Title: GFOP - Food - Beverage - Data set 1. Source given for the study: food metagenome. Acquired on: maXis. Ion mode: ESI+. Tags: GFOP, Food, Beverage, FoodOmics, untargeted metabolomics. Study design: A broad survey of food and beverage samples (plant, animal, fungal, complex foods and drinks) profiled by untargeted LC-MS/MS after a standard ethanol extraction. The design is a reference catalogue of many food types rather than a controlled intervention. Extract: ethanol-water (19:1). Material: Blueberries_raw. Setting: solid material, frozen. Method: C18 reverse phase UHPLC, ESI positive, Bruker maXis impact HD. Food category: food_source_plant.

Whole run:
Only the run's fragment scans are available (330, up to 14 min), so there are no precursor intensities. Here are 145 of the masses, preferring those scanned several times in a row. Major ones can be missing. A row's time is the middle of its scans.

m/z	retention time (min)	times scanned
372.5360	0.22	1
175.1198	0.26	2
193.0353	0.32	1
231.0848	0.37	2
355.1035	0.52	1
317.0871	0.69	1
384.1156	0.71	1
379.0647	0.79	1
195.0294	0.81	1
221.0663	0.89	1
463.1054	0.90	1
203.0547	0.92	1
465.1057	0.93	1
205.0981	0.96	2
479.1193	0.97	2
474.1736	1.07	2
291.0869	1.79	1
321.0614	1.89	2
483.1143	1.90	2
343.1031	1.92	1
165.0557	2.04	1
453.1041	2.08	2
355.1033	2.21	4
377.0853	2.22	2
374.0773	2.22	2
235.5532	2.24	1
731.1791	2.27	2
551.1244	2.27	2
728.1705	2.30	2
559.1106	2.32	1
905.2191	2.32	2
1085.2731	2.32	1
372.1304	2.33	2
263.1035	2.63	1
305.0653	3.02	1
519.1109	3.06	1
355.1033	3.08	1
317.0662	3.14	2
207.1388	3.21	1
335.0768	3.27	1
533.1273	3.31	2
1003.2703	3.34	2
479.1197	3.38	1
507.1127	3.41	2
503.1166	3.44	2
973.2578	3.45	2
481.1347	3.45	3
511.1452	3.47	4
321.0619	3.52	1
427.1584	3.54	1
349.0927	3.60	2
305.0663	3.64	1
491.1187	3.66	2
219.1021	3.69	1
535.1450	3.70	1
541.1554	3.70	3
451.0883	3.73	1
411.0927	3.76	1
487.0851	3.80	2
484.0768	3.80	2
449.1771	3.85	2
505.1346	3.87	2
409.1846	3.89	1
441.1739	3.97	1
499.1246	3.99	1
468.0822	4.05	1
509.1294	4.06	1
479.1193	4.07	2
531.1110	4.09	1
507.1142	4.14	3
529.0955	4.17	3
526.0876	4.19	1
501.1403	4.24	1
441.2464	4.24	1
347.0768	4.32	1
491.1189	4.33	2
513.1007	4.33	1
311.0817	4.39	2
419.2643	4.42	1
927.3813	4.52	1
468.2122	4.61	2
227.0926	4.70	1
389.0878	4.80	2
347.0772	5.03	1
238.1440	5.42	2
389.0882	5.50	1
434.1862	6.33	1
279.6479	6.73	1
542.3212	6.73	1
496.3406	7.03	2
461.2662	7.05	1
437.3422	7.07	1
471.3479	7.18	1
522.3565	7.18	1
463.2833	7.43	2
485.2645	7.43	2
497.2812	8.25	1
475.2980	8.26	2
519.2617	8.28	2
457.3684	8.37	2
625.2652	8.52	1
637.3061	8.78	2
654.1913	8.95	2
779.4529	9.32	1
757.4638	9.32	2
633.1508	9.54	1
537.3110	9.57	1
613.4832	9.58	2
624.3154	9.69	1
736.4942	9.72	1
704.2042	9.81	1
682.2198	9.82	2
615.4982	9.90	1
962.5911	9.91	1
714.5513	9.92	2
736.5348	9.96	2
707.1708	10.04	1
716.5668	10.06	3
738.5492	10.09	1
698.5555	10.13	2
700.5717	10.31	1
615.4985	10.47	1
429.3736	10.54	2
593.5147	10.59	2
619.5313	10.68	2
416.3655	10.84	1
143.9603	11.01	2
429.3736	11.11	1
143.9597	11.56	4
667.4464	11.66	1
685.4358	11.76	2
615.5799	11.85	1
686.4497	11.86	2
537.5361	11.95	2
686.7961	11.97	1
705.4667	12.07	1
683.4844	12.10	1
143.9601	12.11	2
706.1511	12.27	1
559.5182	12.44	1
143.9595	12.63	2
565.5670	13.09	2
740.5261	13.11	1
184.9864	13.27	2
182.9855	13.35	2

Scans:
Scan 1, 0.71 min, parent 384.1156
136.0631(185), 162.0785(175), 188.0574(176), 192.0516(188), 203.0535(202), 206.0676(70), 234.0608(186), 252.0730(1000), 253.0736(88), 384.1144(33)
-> Level 2: S-N6-succinyladenosine | C14H17N5O8 | [M+H]+ | O=C(O)CC(Nc1ncnc2c1ncn2C1OC(CO)C(O)C1O)C(=O)O.
Assigned peaks:
  136.0631 C5H6N5+ protonated adenine
  162.0785 C7H8N5+
  384.1144 precursor

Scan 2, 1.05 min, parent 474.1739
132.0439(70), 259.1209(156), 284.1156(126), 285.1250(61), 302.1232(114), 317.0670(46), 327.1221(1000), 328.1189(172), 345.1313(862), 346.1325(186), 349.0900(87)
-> Likely Folinic acid, Nc1nc(=O)c2c([nH]1)NCC(CNc1ccc(C(=O)NC(CCC(=O)O)C(=O)O)cc1)N2C=O (C20H23N7O7, [M+H]+). Estimated probability 0.74.
Assigned peaks:
  259.1209 C13H15N4O2+
  285.1250 C16H17N2O3+ (C4H7N5O4 lost)
  345.1313 C15H17N6O4+ (C5H7NO3 lost)
  349.0900 C13H13N6O6+ (C7H11NO lost)
Candidates for C20H23N7O7 [M+H]+, with the chance of each:
  Folinic acid, Nc1nc(=O)c2c([nH]1)NCC(CNc1ccc(C(=O)NC(CCC(=O)O)C(=O)O)cc1)N2C=O: 0.74
  CN1C(=O)c2nc(N)nc(=O)n2CC1CNc1ccc(C(=O)NC(CCC(=O)O)C(=O)O)cc1: 0.05
  10-Formyltetrahydrofolate, Nc1nc2c(c(=O)[nH]1)NC(CN(C=O)c1ccc(C(=O)NC(CCC(=O)O)C(=O)O)cc1)CN2: 0.03
  none of these: 0.18

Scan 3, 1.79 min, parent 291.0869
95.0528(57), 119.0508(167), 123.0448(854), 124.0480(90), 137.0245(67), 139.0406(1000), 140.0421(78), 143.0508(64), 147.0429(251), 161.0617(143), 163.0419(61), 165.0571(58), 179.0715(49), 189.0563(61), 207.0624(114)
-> Putatively epicatechin (C15H14O6, [M+H]+): Oc1cc(O)c2c(c1)OC(c1ccc(O)c(O)c1)C(O)C2 Ambiguous: 3`,4,4`,5,7-Pentahydroxyflavan (Oc1cc(O)c2c(c1)OC(c1ccc(O)c(O)c1)CC2O) fits too.
Assigned peaks:
  119.0508 C8H7O+ (C7H8O5 lost)
  123.0448 C7H7O2+ (C8H8O4 lost)
  139.0406 C7H7O3+ (C8H8O3 lost)
  143.0508 C10H7O+ (C5H8O5 lost)
  161.0617 C10H9O2+ (C5H6O4 lost)
  179.0715 C10H11O3+ (C5H4O3 lost)
  189.0563 C11H9O3+ (C4H6O3 lost)

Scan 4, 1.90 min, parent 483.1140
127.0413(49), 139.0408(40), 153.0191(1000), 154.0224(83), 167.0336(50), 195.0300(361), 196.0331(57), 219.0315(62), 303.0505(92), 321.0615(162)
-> [M+H]+ of C21H22O13; a weak lead is O=C1c2c(O)cc(O)cc2OC(c2cc(O)c(O)c(OC3OC(CO)C(O)C(O)C3O)c2)C1O or something close to it. Estimated probability 0.50.
Assigned peaks:
  153.0191 C7H5O4+
  195.0300 C9H7O5+
  303.0505 C15H11O7+ (C6H12O6 lost)
  321.0615 C15H13O8+ (C6H10O5 lost)

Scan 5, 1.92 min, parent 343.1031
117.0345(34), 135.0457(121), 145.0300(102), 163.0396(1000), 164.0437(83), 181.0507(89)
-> Likely Caffeic acid hexoside, O=C(C=Cc1ccc(O)c(O)c1)OC1OC(CO)C(O)C(O)C1O or a close isomer (C15H18O9, [M+H]+). Estimated probability 0.80.
Assigned peaks:
  135.0457 C8H7O2+
  145.0300 C9H5O2+ (C6H14O7 lost)
  163.0396 C9H7O3+ (C6H12O6 lost)
  181.0507 C9H9O4+ (C6H10O5 lost)
Candidates for C15H18O9 [M+H]+, with the chance of each:
  Caffeic acid hexoside, O=C(C=Cc1ccc(O)c(O)c1)OC1OC(CO)C(O)C(O)C1O: 0.39
  Caffeic acid 3-glucoside, O=C(O)C=Cc1ccc(O)c(OC2OC(CO)C(O)C(O)C2O)c1: 0.04
  none of these: 0.57

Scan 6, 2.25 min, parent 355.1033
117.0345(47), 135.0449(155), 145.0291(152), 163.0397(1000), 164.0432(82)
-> Neutral formula C16H18O9 ([M+H]+); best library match Chlorogenic Acid, SMILES O=C(C=Cc1ccc(O)c(O)c1)OC1CC(O)(C(=O)O)CC(O)C1O. The isomer Cryptochlorogenic acid (O=C(C=Cc1ccc(O)c(O)c1)OC1C(O)CC(O)(C(=O)O)CC1O) fits about as well.
Assigned peaks:
  117.0345 C8H5O+
  135.0449 C8H7O2+
  145.0291 C9H5O2+
  163.0397 C9H7O3+ (C7H12O6 lost)

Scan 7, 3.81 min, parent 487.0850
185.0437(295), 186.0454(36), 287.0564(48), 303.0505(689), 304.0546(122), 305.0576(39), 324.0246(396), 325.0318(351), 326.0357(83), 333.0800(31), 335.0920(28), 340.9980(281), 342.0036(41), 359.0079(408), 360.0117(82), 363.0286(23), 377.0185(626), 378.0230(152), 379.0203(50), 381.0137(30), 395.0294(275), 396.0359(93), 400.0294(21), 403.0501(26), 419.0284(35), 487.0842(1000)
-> [M+Na]+ of C21H20O12: Hyperoside, O=c1c(OC2OC(CO)C(O)C(O)C2O)c(-c2ccc(O)c(O)c2)oc2cc(O)cc(O)c12, or an isomer much like it. Estimated probability 0.93.
Assigned peaks:
  185.0437 C6H10NaO5+
  287.0564 C15H11O6+
  324.0246 C15H9NaO7+•
  325.0318 C15H10NaO7+ (C6H10O5 lost)
  377.0185 C16H9O11+ (C5H11NaO lost)
  396.0359 C16H12O12+•
  487.0842 precursor
Candidates for C21H20O12 [M+Na]+, with the chance of each:
  Hyperoside, O=c1c(OC2OC(CO)C(O)C(O)C2O)c(-c2ccc(O)c(O)c2)oc2cc(O)cc(O)c12: 0.40
  Spiraeoside, O=c1c(O)c(-c2ccc(OC3OC(CO)C(O)C(O)C3O)c(O)c2)oc2cc(O)cc(O)c12: 0.04
  none of these: 0.56

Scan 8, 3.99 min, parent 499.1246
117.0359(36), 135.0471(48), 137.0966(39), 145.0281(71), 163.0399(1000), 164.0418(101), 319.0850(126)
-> Isochlorogenic acid A, C25H24O12, [M+H-H2O]+, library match (level 2). SMILES O=C(C=Cc1ccc(O)c(O)c1)OC1CC(O)(C(=O)O)CC(OC(=O)C=Cc2ccc(O)c(O)c2)C1O Alternative with the same formula: Cynarin (O=C(C=Cc1ccc(O)c(O)c1)OC1CC(OC(=O)C=Cc2ccc(O)c(O)c2)(C(=O)O)CC(O)C1O).
Assigned peaks:
  163.0399 C9H7O3+
  319.0850 C16H15O7+ (C9H8O4 lost)

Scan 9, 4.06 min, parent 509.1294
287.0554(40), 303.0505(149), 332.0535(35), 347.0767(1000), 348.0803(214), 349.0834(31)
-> Likely Syringetin-3-O-glucoside, COc1cc(-c2oc3cc(O)cc(O)c3c(=O)c2OC2OC(CO)C(O)C(O)C2O)cc(OC)c1O or a close isomer (C23H24O13, [M+H]+). Estimated probability 0.74.
Assigned peaks:
  303.0505 C15H11O7+
  347.0767 C17H15O8+ (C6H10O5 lost)
Candidates for C23H24O13 [M+H]+, with the chance of each:
  Syringetin-3-O-glucoside, COc1cc(-c2oc3cc(O)cc(O)c3c(=O)c2OC2OC(CO)C(O)C(O)C2O)cc(OC)c1O: 0.15
  none of these: 0.85

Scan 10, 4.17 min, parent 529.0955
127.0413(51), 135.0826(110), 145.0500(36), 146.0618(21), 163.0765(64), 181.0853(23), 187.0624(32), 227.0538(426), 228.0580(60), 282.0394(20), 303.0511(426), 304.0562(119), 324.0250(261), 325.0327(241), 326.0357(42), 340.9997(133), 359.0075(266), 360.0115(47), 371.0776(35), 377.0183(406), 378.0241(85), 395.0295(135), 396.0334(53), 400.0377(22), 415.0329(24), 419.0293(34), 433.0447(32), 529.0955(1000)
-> Likely Quercetin-3-O-glucosyl-6''-acetate, CC(=O)OCC1OC(Oc2c(-c3ccc(O)c(O)c3)oc3cc(O)cc(O)c3c2=O)C(O)C(O)C1O or a close isomer (C23H22O13, [M+Na]+). Estimated probability 0.79.
Assigned peaks:
  145.0500 C6H9O4+
  163.0765 C10H11O2+
  181.0853 C8H14NaO3+
  227.0538 C8H12NaO6+
  324.0250 C15H9NaO7+•
  325.0327 C15H10NaO7+
  377.0183 C16H9O11+ (C7H13NaO2 lost)
  415.0329 C19H11O11+
  419.0293 C18H11O12+ (C5H11NaO lost)
  433.0447 C19H13O12+ (C4H9NaO lost)
  529.0955 precursor
Candidates for C23H22O13 [M+Na]+, with the chance of each:
  Quercetin-3-O-glucosyl-6''-acetate, CC(=O)OCC1OC(Oc2c(-c3ccc(O)c(O)c3)oc3cc(O)cc(O)c3c2=O)C(O)C(O)C1O: 0.22
  CC(=O)OC1C(Oc2c(-c3ccc(O)c(O)c3)oc3cc(O)cc(O)c3c2=O)OC(CO)C(O)C1O: 0.04
  none of these: 0.74

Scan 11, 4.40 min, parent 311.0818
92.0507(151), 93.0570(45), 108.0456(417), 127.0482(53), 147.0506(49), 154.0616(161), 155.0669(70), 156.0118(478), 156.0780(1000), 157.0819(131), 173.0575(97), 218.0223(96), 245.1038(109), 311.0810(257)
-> Sulfadimethoxine, C12H14N4O4S, [M+H]+, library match (level 2). SMILES c1(OC)nc(NS(=O)(=O)c2ccc(N)cc2)cc(OC)n1 Ambiguous: Sulfadoxine (COc1ncnc(NS(=O)(=O)c2ccc(N)cc2)c1OC) fits too.
Assigned peaks:
  92.0507 C6H6N+
  108.0456 C6H6NO+
  154.0616 C6H8N3O2+ (C6H7NO2S lost)
  156.0118 C6H6NO2S+ (C6H9N3O2 lost)
  156.0780 C6H10N3O2+ (C6H5NO2S lost)
  173.0575 C6H9N2O4+ (C6H6N2S lost)
  245.1038 C12H13N4O2+ (H2O2S lost)
  311.0810 precursor

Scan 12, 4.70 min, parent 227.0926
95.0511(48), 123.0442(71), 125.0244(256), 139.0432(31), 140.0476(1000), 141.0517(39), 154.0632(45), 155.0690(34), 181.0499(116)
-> Tentatively ethyl 4-hydroxy-3,5-dimethoxybenzoate, CCOC(=O)c1cc(OC)c(O)c(OC)c1 (C11H14O5, [M+H]+). Estimated probability 0.68.
Assigned peaks:
  123.0442 C7H7O2+ (C4H8O3 lost)
  125.0244 C6H5O3+ (C5H10O2 lost)
  140.0476 C7H8O3+•
  181.0499 C9H9O4+ (C2H6O lost)
Candidates for C11H14O5 [M+H]+, with the chance of each:
  ethyl 4-hydroxy-3,5-dimethoxybenzoate, CCOC(=O)c1cc(OC)c(O)c(OC)c1: 0.68
  COc1cc(C(=O)CCO)cc(OC)c1O: 0.08
  none of these: 0.24

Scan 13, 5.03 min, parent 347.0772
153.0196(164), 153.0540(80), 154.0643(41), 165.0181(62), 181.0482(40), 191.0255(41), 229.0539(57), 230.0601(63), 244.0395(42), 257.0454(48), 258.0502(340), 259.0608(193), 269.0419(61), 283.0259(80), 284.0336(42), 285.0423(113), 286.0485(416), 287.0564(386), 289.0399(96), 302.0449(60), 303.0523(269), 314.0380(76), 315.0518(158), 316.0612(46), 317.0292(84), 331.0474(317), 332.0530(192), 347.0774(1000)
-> [M+H]+ of C17H14O8: Syringetin, COc1cc(-c2oc3cc(O)cc(O)c3c(=O)c2O)cc(OC)c1O, or an isomer much like it. Estimated probability 1.00.
Assigned peaks:
  153.0196 C7H5O4+ (C10H10O4 lost)
  165.0181 C8H5O4+ (C9H10O4 lost)
  230.0601 C13H10O4+•
  244.0395 C13H8O5+•
  257.0454 C14H9O5+ (C3H6O3 lost)
  259.0608 C14H11O5+ (C3H4O3 lost)
  284.0336 C15H8O6+•
  285.0423 C15H9O6+ (C2H6O2 lost)
  286.0485 C15H10O6+•
  287.0564 C15H11O6+ (C2H4O2 lost)
  302.0449 C15H10O7+•
  303.0523 C15H11O7+ (C2H4O lost)
  315.0518 C16H11O7+ (CH4O lost)
  316.0612 C16H12O7+•
  317.0292 C15H9O8+ (C2H6 lost)
  331.0474 C16H11O8+ (CH4 lost)
  332.0530 C16H12O8+•
  347.0774 precursor
Candidates for C17H14O8 [M+H]+, with the chance of each:
  Syringetin, COc1cc(-c2oc3cc(O)cc(O)c3c(=O)c2O)cc(OC)c1O: 0.14
  none of these: 0.86

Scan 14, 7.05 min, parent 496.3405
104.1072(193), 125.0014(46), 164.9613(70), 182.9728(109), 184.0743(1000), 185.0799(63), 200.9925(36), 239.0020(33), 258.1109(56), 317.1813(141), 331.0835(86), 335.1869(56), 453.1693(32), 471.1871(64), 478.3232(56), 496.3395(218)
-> [M+H]+ of LPC 16:0, C24H50NO7P (rule-based lipid annotation). Branching and the place of the chain on the backbone are not determined.
Assigned peaks:
  104.1072 C5H14NO+
  125.0014 C2H6O4P+
  184.0743 C5H15NO4P+
  258.1109 C8H21NO6P+
  496.3395 precursor

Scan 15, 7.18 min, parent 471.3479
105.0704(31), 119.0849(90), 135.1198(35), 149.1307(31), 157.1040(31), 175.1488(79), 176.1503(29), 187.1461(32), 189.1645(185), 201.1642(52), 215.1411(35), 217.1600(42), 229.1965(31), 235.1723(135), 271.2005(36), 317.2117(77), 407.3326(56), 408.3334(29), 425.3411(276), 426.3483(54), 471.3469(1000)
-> Tentatively enoxolone, CC1(C(=O)O)CCC2(C)CCC3(C)C(=CC(=O)C4C5(C)CCC(O)C(C)(C)C5CCC43C)C2C1 (C30H46O4, [M+H]+). Estimated probability 0.57.
Assigned peaks:
  105.0704 C8H9+
  175.1488 C13H19+
  189.1645 C14H21+
  201.1642 C15H21+
  217.1600 C15H21O+
  229.1965 C17H25+
  317.2117 C20H29O3+ (C10H18O lost)
  407.3326 C29H43O+ (CH2O2 + H2O lost)
  425.3411 C29H45O2+ (CH2O2 lost)
  471.3469 precursor
Candidates for C30H46O4 [M+H]+, with the chance of each:
  enoxolone, CC1(C(=O)O)CCC2(C)CCC3(C)C(=CC(=O)C4C5(C)CCC(O)C(C)(C)C5CCC43C)C2C1: 0.57
  Obtusilin, CC1CCC2(C(=O)O)CCC3(C)C(=CC(=O)C4C5(C)CCC(O)C(C)(C)C5CCC43C)C2C1C: 0.07
  CC1(C)CCC2(C(=O)O)CCC3(C)C(=CC(=O)C4C5(C)CCC(O)C(C)(C)C5CCC43C)C2C1: 0.05
  none of these: 0.31

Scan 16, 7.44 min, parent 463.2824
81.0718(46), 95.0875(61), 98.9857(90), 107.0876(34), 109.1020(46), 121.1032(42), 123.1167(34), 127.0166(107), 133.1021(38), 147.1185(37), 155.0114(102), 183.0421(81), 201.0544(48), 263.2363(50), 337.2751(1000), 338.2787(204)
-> [M+H]+ of C23H43O7P; a weak lead is CCCCCC=CCC=CCCCCCCCC(=O)OCC(O)COP(=O)(O)OCC or something close to it. Estimated probability 0.53.
Assigned peaks:
  98.9857 H4O4P+
  109.1020 C8H13+
  127.0166 C2H8O4P+
  155.0114 C3H8O5P+
  183.0421 C5H12O5P+
  201.0544 C5H14O6P+
  337.2751 C21H37O3+ (C2H7O4P lost)
Candidates for C23H43O7P [M+H]+, with the chance of each:
  CCCCCC=CCC=CCCCCCCCC(=O)OCC(O)COP(=O)(O)OCC: 0.41
  CCCCCC=CCC=CCCCCCCCC(=O)OC(CO)COP(=O)(O)OCC (in silico): 0.05
  none of these: 0.54

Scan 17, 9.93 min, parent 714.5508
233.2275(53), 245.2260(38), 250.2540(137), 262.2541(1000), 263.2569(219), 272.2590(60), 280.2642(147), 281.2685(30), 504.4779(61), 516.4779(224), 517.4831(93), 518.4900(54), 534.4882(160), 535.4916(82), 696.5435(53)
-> Tentatively the lipid HexCer 34:2;O3 (C40H75NO9, [M+H]+). Estimated probability 0.53.
Assigned peaks:
  233.2275 C17H29+
  250.2540 C17H32N+
  262.2541 C18H32N+
  272.2590 C16H34NO2+
  280.2642 C18H34NO+
  504.4779 C33H62NO2+
  534.4882 C34H64NO3+ (C6H12O6 lost)
  535.4916 C38H63O+
  696.5435 C40H74NO8+ (H2O lost)

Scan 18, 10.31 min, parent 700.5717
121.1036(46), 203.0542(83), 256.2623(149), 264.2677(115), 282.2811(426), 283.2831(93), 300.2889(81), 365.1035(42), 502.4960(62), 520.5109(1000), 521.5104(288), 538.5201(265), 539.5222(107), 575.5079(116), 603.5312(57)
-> Tentatively the lipid HexCer 34:1;O2 (C40H77NO8, [M+H]+). Estimated probability 0.63.
Assigned peaks:
  282.2811 C18H36NO+
  520.5109 C34H66NO2+ (C6H12O6 lost)
  521.5104 C38H65+
  538.5201 C34H68NO3+ (C6H10O5 lost)
  575.5079 C37H67O4+

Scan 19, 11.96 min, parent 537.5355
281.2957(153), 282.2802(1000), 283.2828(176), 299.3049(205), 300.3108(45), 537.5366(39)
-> [M+H]+ of C34H68N2O2; a weak lead is N-[2-(hexadecanoylamino)ethyl]hexadecanamide, CCCCCCCCCCCCCCCC(=O)NCCNC(=O)CCCCCCCCCCCCCCC or something close to it. Estimated probability 0.68.
Assigned peaks:
  281.2957 C18H37N2+
  282.2802 C18H36NO+
  537.5366 precursor

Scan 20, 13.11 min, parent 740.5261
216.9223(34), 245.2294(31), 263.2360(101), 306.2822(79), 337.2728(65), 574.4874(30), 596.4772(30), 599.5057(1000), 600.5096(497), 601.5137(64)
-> Level 3: PE 36:4 | C41H74NO8P | [M+H]+. Only the total of carbons and double bonds is known.
Assigned peaks:
  306.2822 C20H36NO+
  599.5057 C39H67O4+ (C2H8NO4P lost)

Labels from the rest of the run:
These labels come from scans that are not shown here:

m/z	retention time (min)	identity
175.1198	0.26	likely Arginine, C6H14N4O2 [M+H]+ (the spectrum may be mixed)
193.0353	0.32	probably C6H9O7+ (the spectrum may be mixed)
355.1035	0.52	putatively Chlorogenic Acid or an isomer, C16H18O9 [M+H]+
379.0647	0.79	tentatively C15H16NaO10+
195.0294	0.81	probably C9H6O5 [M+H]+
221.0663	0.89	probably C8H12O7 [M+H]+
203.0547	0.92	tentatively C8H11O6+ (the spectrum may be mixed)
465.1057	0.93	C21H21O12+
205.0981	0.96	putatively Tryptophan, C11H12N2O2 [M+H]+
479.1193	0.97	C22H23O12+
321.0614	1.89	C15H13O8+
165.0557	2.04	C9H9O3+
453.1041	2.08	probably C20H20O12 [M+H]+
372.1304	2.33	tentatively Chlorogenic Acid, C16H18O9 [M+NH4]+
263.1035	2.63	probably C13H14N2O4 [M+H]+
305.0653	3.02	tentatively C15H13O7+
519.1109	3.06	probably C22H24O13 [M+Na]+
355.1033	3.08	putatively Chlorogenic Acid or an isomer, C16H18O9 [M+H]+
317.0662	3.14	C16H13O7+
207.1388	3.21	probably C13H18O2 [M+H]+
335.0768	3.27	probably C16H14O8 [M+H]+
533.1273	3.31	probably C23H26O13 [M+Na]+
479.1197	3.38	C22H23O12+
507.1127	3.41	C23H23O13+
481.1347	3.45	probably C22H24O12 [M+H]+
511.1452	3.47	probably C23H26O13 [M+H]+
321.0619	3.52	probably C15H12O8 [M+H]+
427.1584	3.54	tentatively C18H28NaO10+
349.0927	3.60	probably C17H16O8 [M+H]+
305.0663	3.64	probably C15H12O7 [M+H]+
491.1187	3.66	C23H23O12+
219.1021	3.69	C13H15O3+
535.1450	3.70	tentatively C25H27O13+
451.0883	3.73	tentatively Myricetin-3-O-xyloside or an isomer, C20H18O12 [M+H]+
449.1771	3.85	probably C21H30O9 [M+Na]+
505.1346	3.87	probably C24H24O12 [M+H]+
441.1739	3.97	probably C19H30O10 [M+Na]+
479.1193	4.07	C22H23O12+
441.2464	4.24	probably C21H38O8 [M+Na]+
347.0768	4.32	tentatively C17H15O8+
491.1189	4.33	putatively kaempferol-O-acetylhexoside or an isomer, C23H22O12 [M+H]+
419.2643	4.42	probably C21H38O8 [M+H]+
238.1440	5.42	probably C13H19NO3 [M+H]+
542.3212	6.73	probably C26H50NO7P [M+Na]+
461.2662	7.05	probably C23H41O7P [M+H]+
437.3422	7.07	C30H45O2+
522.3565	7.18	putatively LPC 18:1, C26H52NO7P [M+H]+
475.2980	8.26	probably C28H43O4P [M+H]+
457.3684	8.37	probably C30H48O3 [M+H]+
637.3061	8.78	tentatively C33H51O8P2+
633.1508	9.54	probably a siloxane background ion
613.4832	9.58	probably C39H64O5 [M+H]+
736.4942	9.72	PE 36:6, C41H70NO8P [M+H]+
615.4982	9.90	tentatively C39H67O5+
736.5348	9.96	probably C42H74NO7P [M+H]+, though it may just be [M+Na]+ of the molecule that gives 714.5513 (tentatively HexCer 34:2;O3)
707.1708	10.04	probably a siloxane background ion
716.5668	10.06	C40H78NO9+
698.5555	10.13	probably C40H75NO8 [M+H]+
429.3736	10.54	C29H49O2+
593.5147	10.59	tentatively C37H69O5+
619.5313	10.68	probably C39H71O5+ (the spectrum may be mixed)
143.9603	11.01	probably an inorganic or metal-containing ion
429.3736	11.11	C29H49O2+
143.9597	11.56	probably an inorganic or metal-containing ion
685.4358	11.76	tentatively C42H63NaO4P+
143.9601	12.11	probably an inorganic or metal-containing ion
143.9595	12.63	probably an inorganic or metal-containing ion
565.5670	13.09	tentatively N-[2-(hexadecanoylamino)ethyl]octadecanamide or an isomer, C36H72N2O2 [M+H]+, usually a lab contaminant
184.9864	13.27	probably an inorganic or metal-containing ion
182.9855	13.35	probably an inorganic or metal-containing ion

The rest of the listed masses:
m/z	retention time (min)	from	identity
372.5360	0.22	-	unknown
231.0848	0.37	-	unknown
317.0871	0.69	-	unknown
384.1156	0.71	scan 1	putatively S-N6-succinyladenosine, C14H17N5O8 [M+H]+
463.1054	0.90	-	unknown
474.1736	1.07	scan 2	likely Folinic acid, C20H23N7O7 [M+H]+
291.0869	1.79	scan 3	putatively epicatechin or an isomer, C15H14O6 [M+H]+
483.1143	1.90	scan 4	tentatively O=C1c2c(O)cc(O)cc2OC(c2cc(O)c(O)c(OC3OC(CO)C(O)C(O)C3O)c2)C1O or an isomer, C21H22O13 [M+H]+
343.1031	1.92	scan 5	likely Caffeic acid hexoside or an isomer, C15H18O9 [M+H]+
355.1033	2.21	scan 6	putatively Chlorogenic Acid or an isomer, C16H18O9 [M+H]+
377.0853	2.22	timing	probably [M+Na]+ of the molecule that gives 355.1033 (putatively Chlorogenic Acid or an isomer)
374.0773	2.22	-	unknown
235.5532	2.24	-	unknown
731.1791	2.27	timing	probably [2M+Na]+ of the molecule that gives 355.1033 (putatively Chlorogenic Acid or an isomer)
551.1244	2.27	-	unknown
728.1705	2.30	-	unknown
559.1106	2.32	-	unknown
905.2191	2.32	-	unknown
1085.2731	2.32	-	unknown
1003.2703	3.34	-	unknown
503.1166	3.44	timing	probably [M+Na]+ of the molecule that gives 481.1347 (C22H24O12)
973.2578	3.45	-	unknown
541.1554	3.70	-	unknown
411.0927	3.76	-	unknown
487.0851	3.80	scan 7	Hyperoside or an isomer, C21H20O12 [M+Na]+
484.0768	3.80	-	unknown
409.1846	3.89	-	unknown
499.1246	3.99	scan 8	putatively Isochlorogenic acid A or an isomer, C25H24O12 [M+H-H2O]+
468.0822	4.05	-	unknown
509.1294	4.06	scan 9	likely Syringetin-3-O-glucoside or an isomer, C23H24O13 [M+H]+
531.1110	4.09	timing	probably [M+Na]+ of the molecule that gives 509.1294 (likely Syringetin-3-O-glucoside or an isomer)
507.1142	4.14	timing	probably [M+H]+ of the molecule that gives 529.0955 (likely Quercetin-3-O-glucosyl-6''-acetate or an isomer)
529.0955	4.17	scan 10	likely Quercetin-3-O-glucosyl-6''-acetate or an isomer, C23H22O13 [M+Na]+
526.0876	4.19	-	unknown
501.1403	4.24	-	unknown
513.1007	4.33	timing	probably [M+Na]+ of the molecule that gives 491.1189 (putatively kaempferol-O-acetylhexoside or an isomer)
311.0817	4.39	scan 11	putatively Sulfadimethoxine or an isomer, C12H14N4O4S [M+H]+, often an added standard
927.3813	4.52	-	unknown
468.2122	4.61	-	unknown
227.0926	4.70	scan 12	tentatively ethyl 4-hydroxy-3,5-dimethoxybenzoate, C11H14O5 [M+H]+
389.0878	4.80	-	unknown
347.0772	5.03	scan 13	Syringetin or an isomer, C17H14O8 [M+H]+
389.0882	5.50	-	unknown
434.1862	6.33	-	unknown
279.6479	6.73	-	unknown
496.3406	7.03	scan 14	LPC 16:0, C24H50NO7P [M+H]+
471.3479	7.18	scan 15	tentatively enoxolone, C30H46O4 [M+H]+
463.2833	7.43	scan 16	tentatively CCCCCC=CCC=CCCCCCCCC(=O)OCC(O)COP(=O)(O)OCC or an isomer, C23H43O7P [M+H]+
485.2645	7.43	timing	probably [M+Na]+ of the molecule that gives 463.2833 (tentatively CCCCCC=CCC=CCCCCCCCC(=O)OCC(O)COP(=O)(O)OCC or an isomer)
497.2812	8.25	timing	probably [M+Na]+ of the molecule that gives 475.2980 (C28H43O4P)
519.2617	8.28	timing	probably [M+2Na-H]+ of the molecule that gives 475.2980 (C28H43O4P)
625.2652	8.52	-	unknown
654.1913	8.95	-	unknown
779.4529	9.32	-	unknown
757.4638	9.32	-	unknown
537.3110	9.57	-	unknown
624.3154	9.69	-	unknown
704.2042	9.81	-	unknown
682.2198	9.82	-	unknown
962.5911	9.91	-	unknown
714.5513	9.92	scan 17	tentatively HexCer 34:2;O3, C40H75NO9 [M+H]+
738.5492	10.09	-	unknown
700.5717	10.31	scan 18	tentatively HexCer 34:1;O2, C40H77NO8 [M+H]+
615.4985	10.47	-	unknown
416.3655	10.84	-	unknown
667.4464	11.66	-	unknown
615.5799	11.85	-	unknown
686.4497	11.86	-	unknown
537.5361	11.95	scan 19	tentatively N-[2-(hexadecanoylamino)ethyl]hexadecanamide or an isomer, C34H68N2O2 [M+H]+, usually a lab contaminant
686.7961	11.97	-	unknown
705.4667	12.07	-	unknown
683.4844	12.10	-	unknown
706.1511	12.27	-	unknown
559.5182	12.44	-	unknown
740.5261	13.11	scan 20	PE 36:4, C41H74NO8P [M+H]+

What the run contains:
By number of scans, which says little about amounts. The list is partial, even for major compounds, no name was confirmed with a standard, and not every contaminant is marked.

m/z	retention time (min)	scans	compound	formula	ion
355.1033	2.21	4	putatively Chlorogenic Acid or an isomer	C16H18O9	[M+H]+
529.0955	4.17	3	likely Quercetin-3-O-glucosyl-6''-acetate or an isomer	C23H22O13	[M+Na]+
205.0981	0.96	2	putatively Tryptophan	C11H12N2O2	[M+H]+
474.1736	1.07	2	likely Folinic acid	C20H23N7O7	[M+H]+
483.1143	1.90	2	tentatively O=C1c2c(O)cc(O)cc2OC(c2cc(O)c(O)c(OC3OC(CO)C(O)C(O)C3O)c2)C1O or an isomer	C21H22O13	[M+H]+
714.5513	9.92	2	tentatively HexCer 34:2;O3	C40H75NO9	[M+H]+
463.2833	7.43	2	tentatively CCCCCC=CCC=CCCCCCCCC(=O)OCC(O)COP(=O)(O)OCC or an isomer	C23H43O7P	[M+H]+
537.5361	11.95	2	tentatively N-[2-(hexadecanoylamino)ethyl]hexadecanamide or an isomer, usually a lab contaminant	C34H68N2O2	[M+H]+
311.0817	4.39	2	putatively Sulfadimethoxine or an isomer, often an added standard	C12H14N4O4S	[M+H]+
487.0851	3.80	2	Hyperoside or an isomer	C21H20O12	[M+Na]+
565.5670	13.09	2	tentatively N-[2-(hexadecanoylamino)ethyl]octadecanamide or an isomer, usually a lab contaminant	C36H72N2O2	[M+H]+
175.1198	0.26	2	likely Arginine (the spectrum may be mixed)	C6H14N4O2	[M+H]+
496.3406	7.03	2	LPC 16:0	C24H50NO7P	[M+H]+
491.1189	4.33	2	putatively kaempferol-O-acetylhexoside or an isomer	C23H22O12	[M+H]+
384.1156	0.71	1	putatively S-N6-succinyladenosine	C14H17N5O8	[M+H]+
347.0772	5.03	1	Syringetin or an isomer	C17H14O8	[M+H]+
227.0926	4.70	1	tentatively ethyl 4-hydroxy-3,5-dimethoxybenzoate	C11H14O5	[M+H]+
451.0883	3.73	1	tentatively Myricetin-3-O-xyloside or an isomer	C20H18O12	[M+H]+
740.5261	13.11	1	PE 36:4	C41H74NO8P	[M+H]+
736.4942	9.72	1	PE 36:6	C41H70NO8P	[M+H]+
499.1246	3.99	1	putatively Isochlorogenic acid A or an isomer	C25H24O12	[M+H-H2O]+
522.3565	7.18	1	putatively LPC 18:1	C26H52NO7P	[M+H]+
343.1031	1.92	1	likely Caffeic acid hexoside or an isomer	C15H18O9	[M+H]+
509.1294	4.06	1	likely Syringetin-3-O-glucoside or an isomer	C23H24O13	[M+H]+
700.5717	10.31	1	tentatively HexCer 34:1;O2	C40H77NO8	[M+H]+
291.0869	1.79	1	putatively epicatechin or an isomer	C15H14O6	[M+H]+
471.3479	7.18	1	tentatively enoxolone	C30H46O4	[M+H]+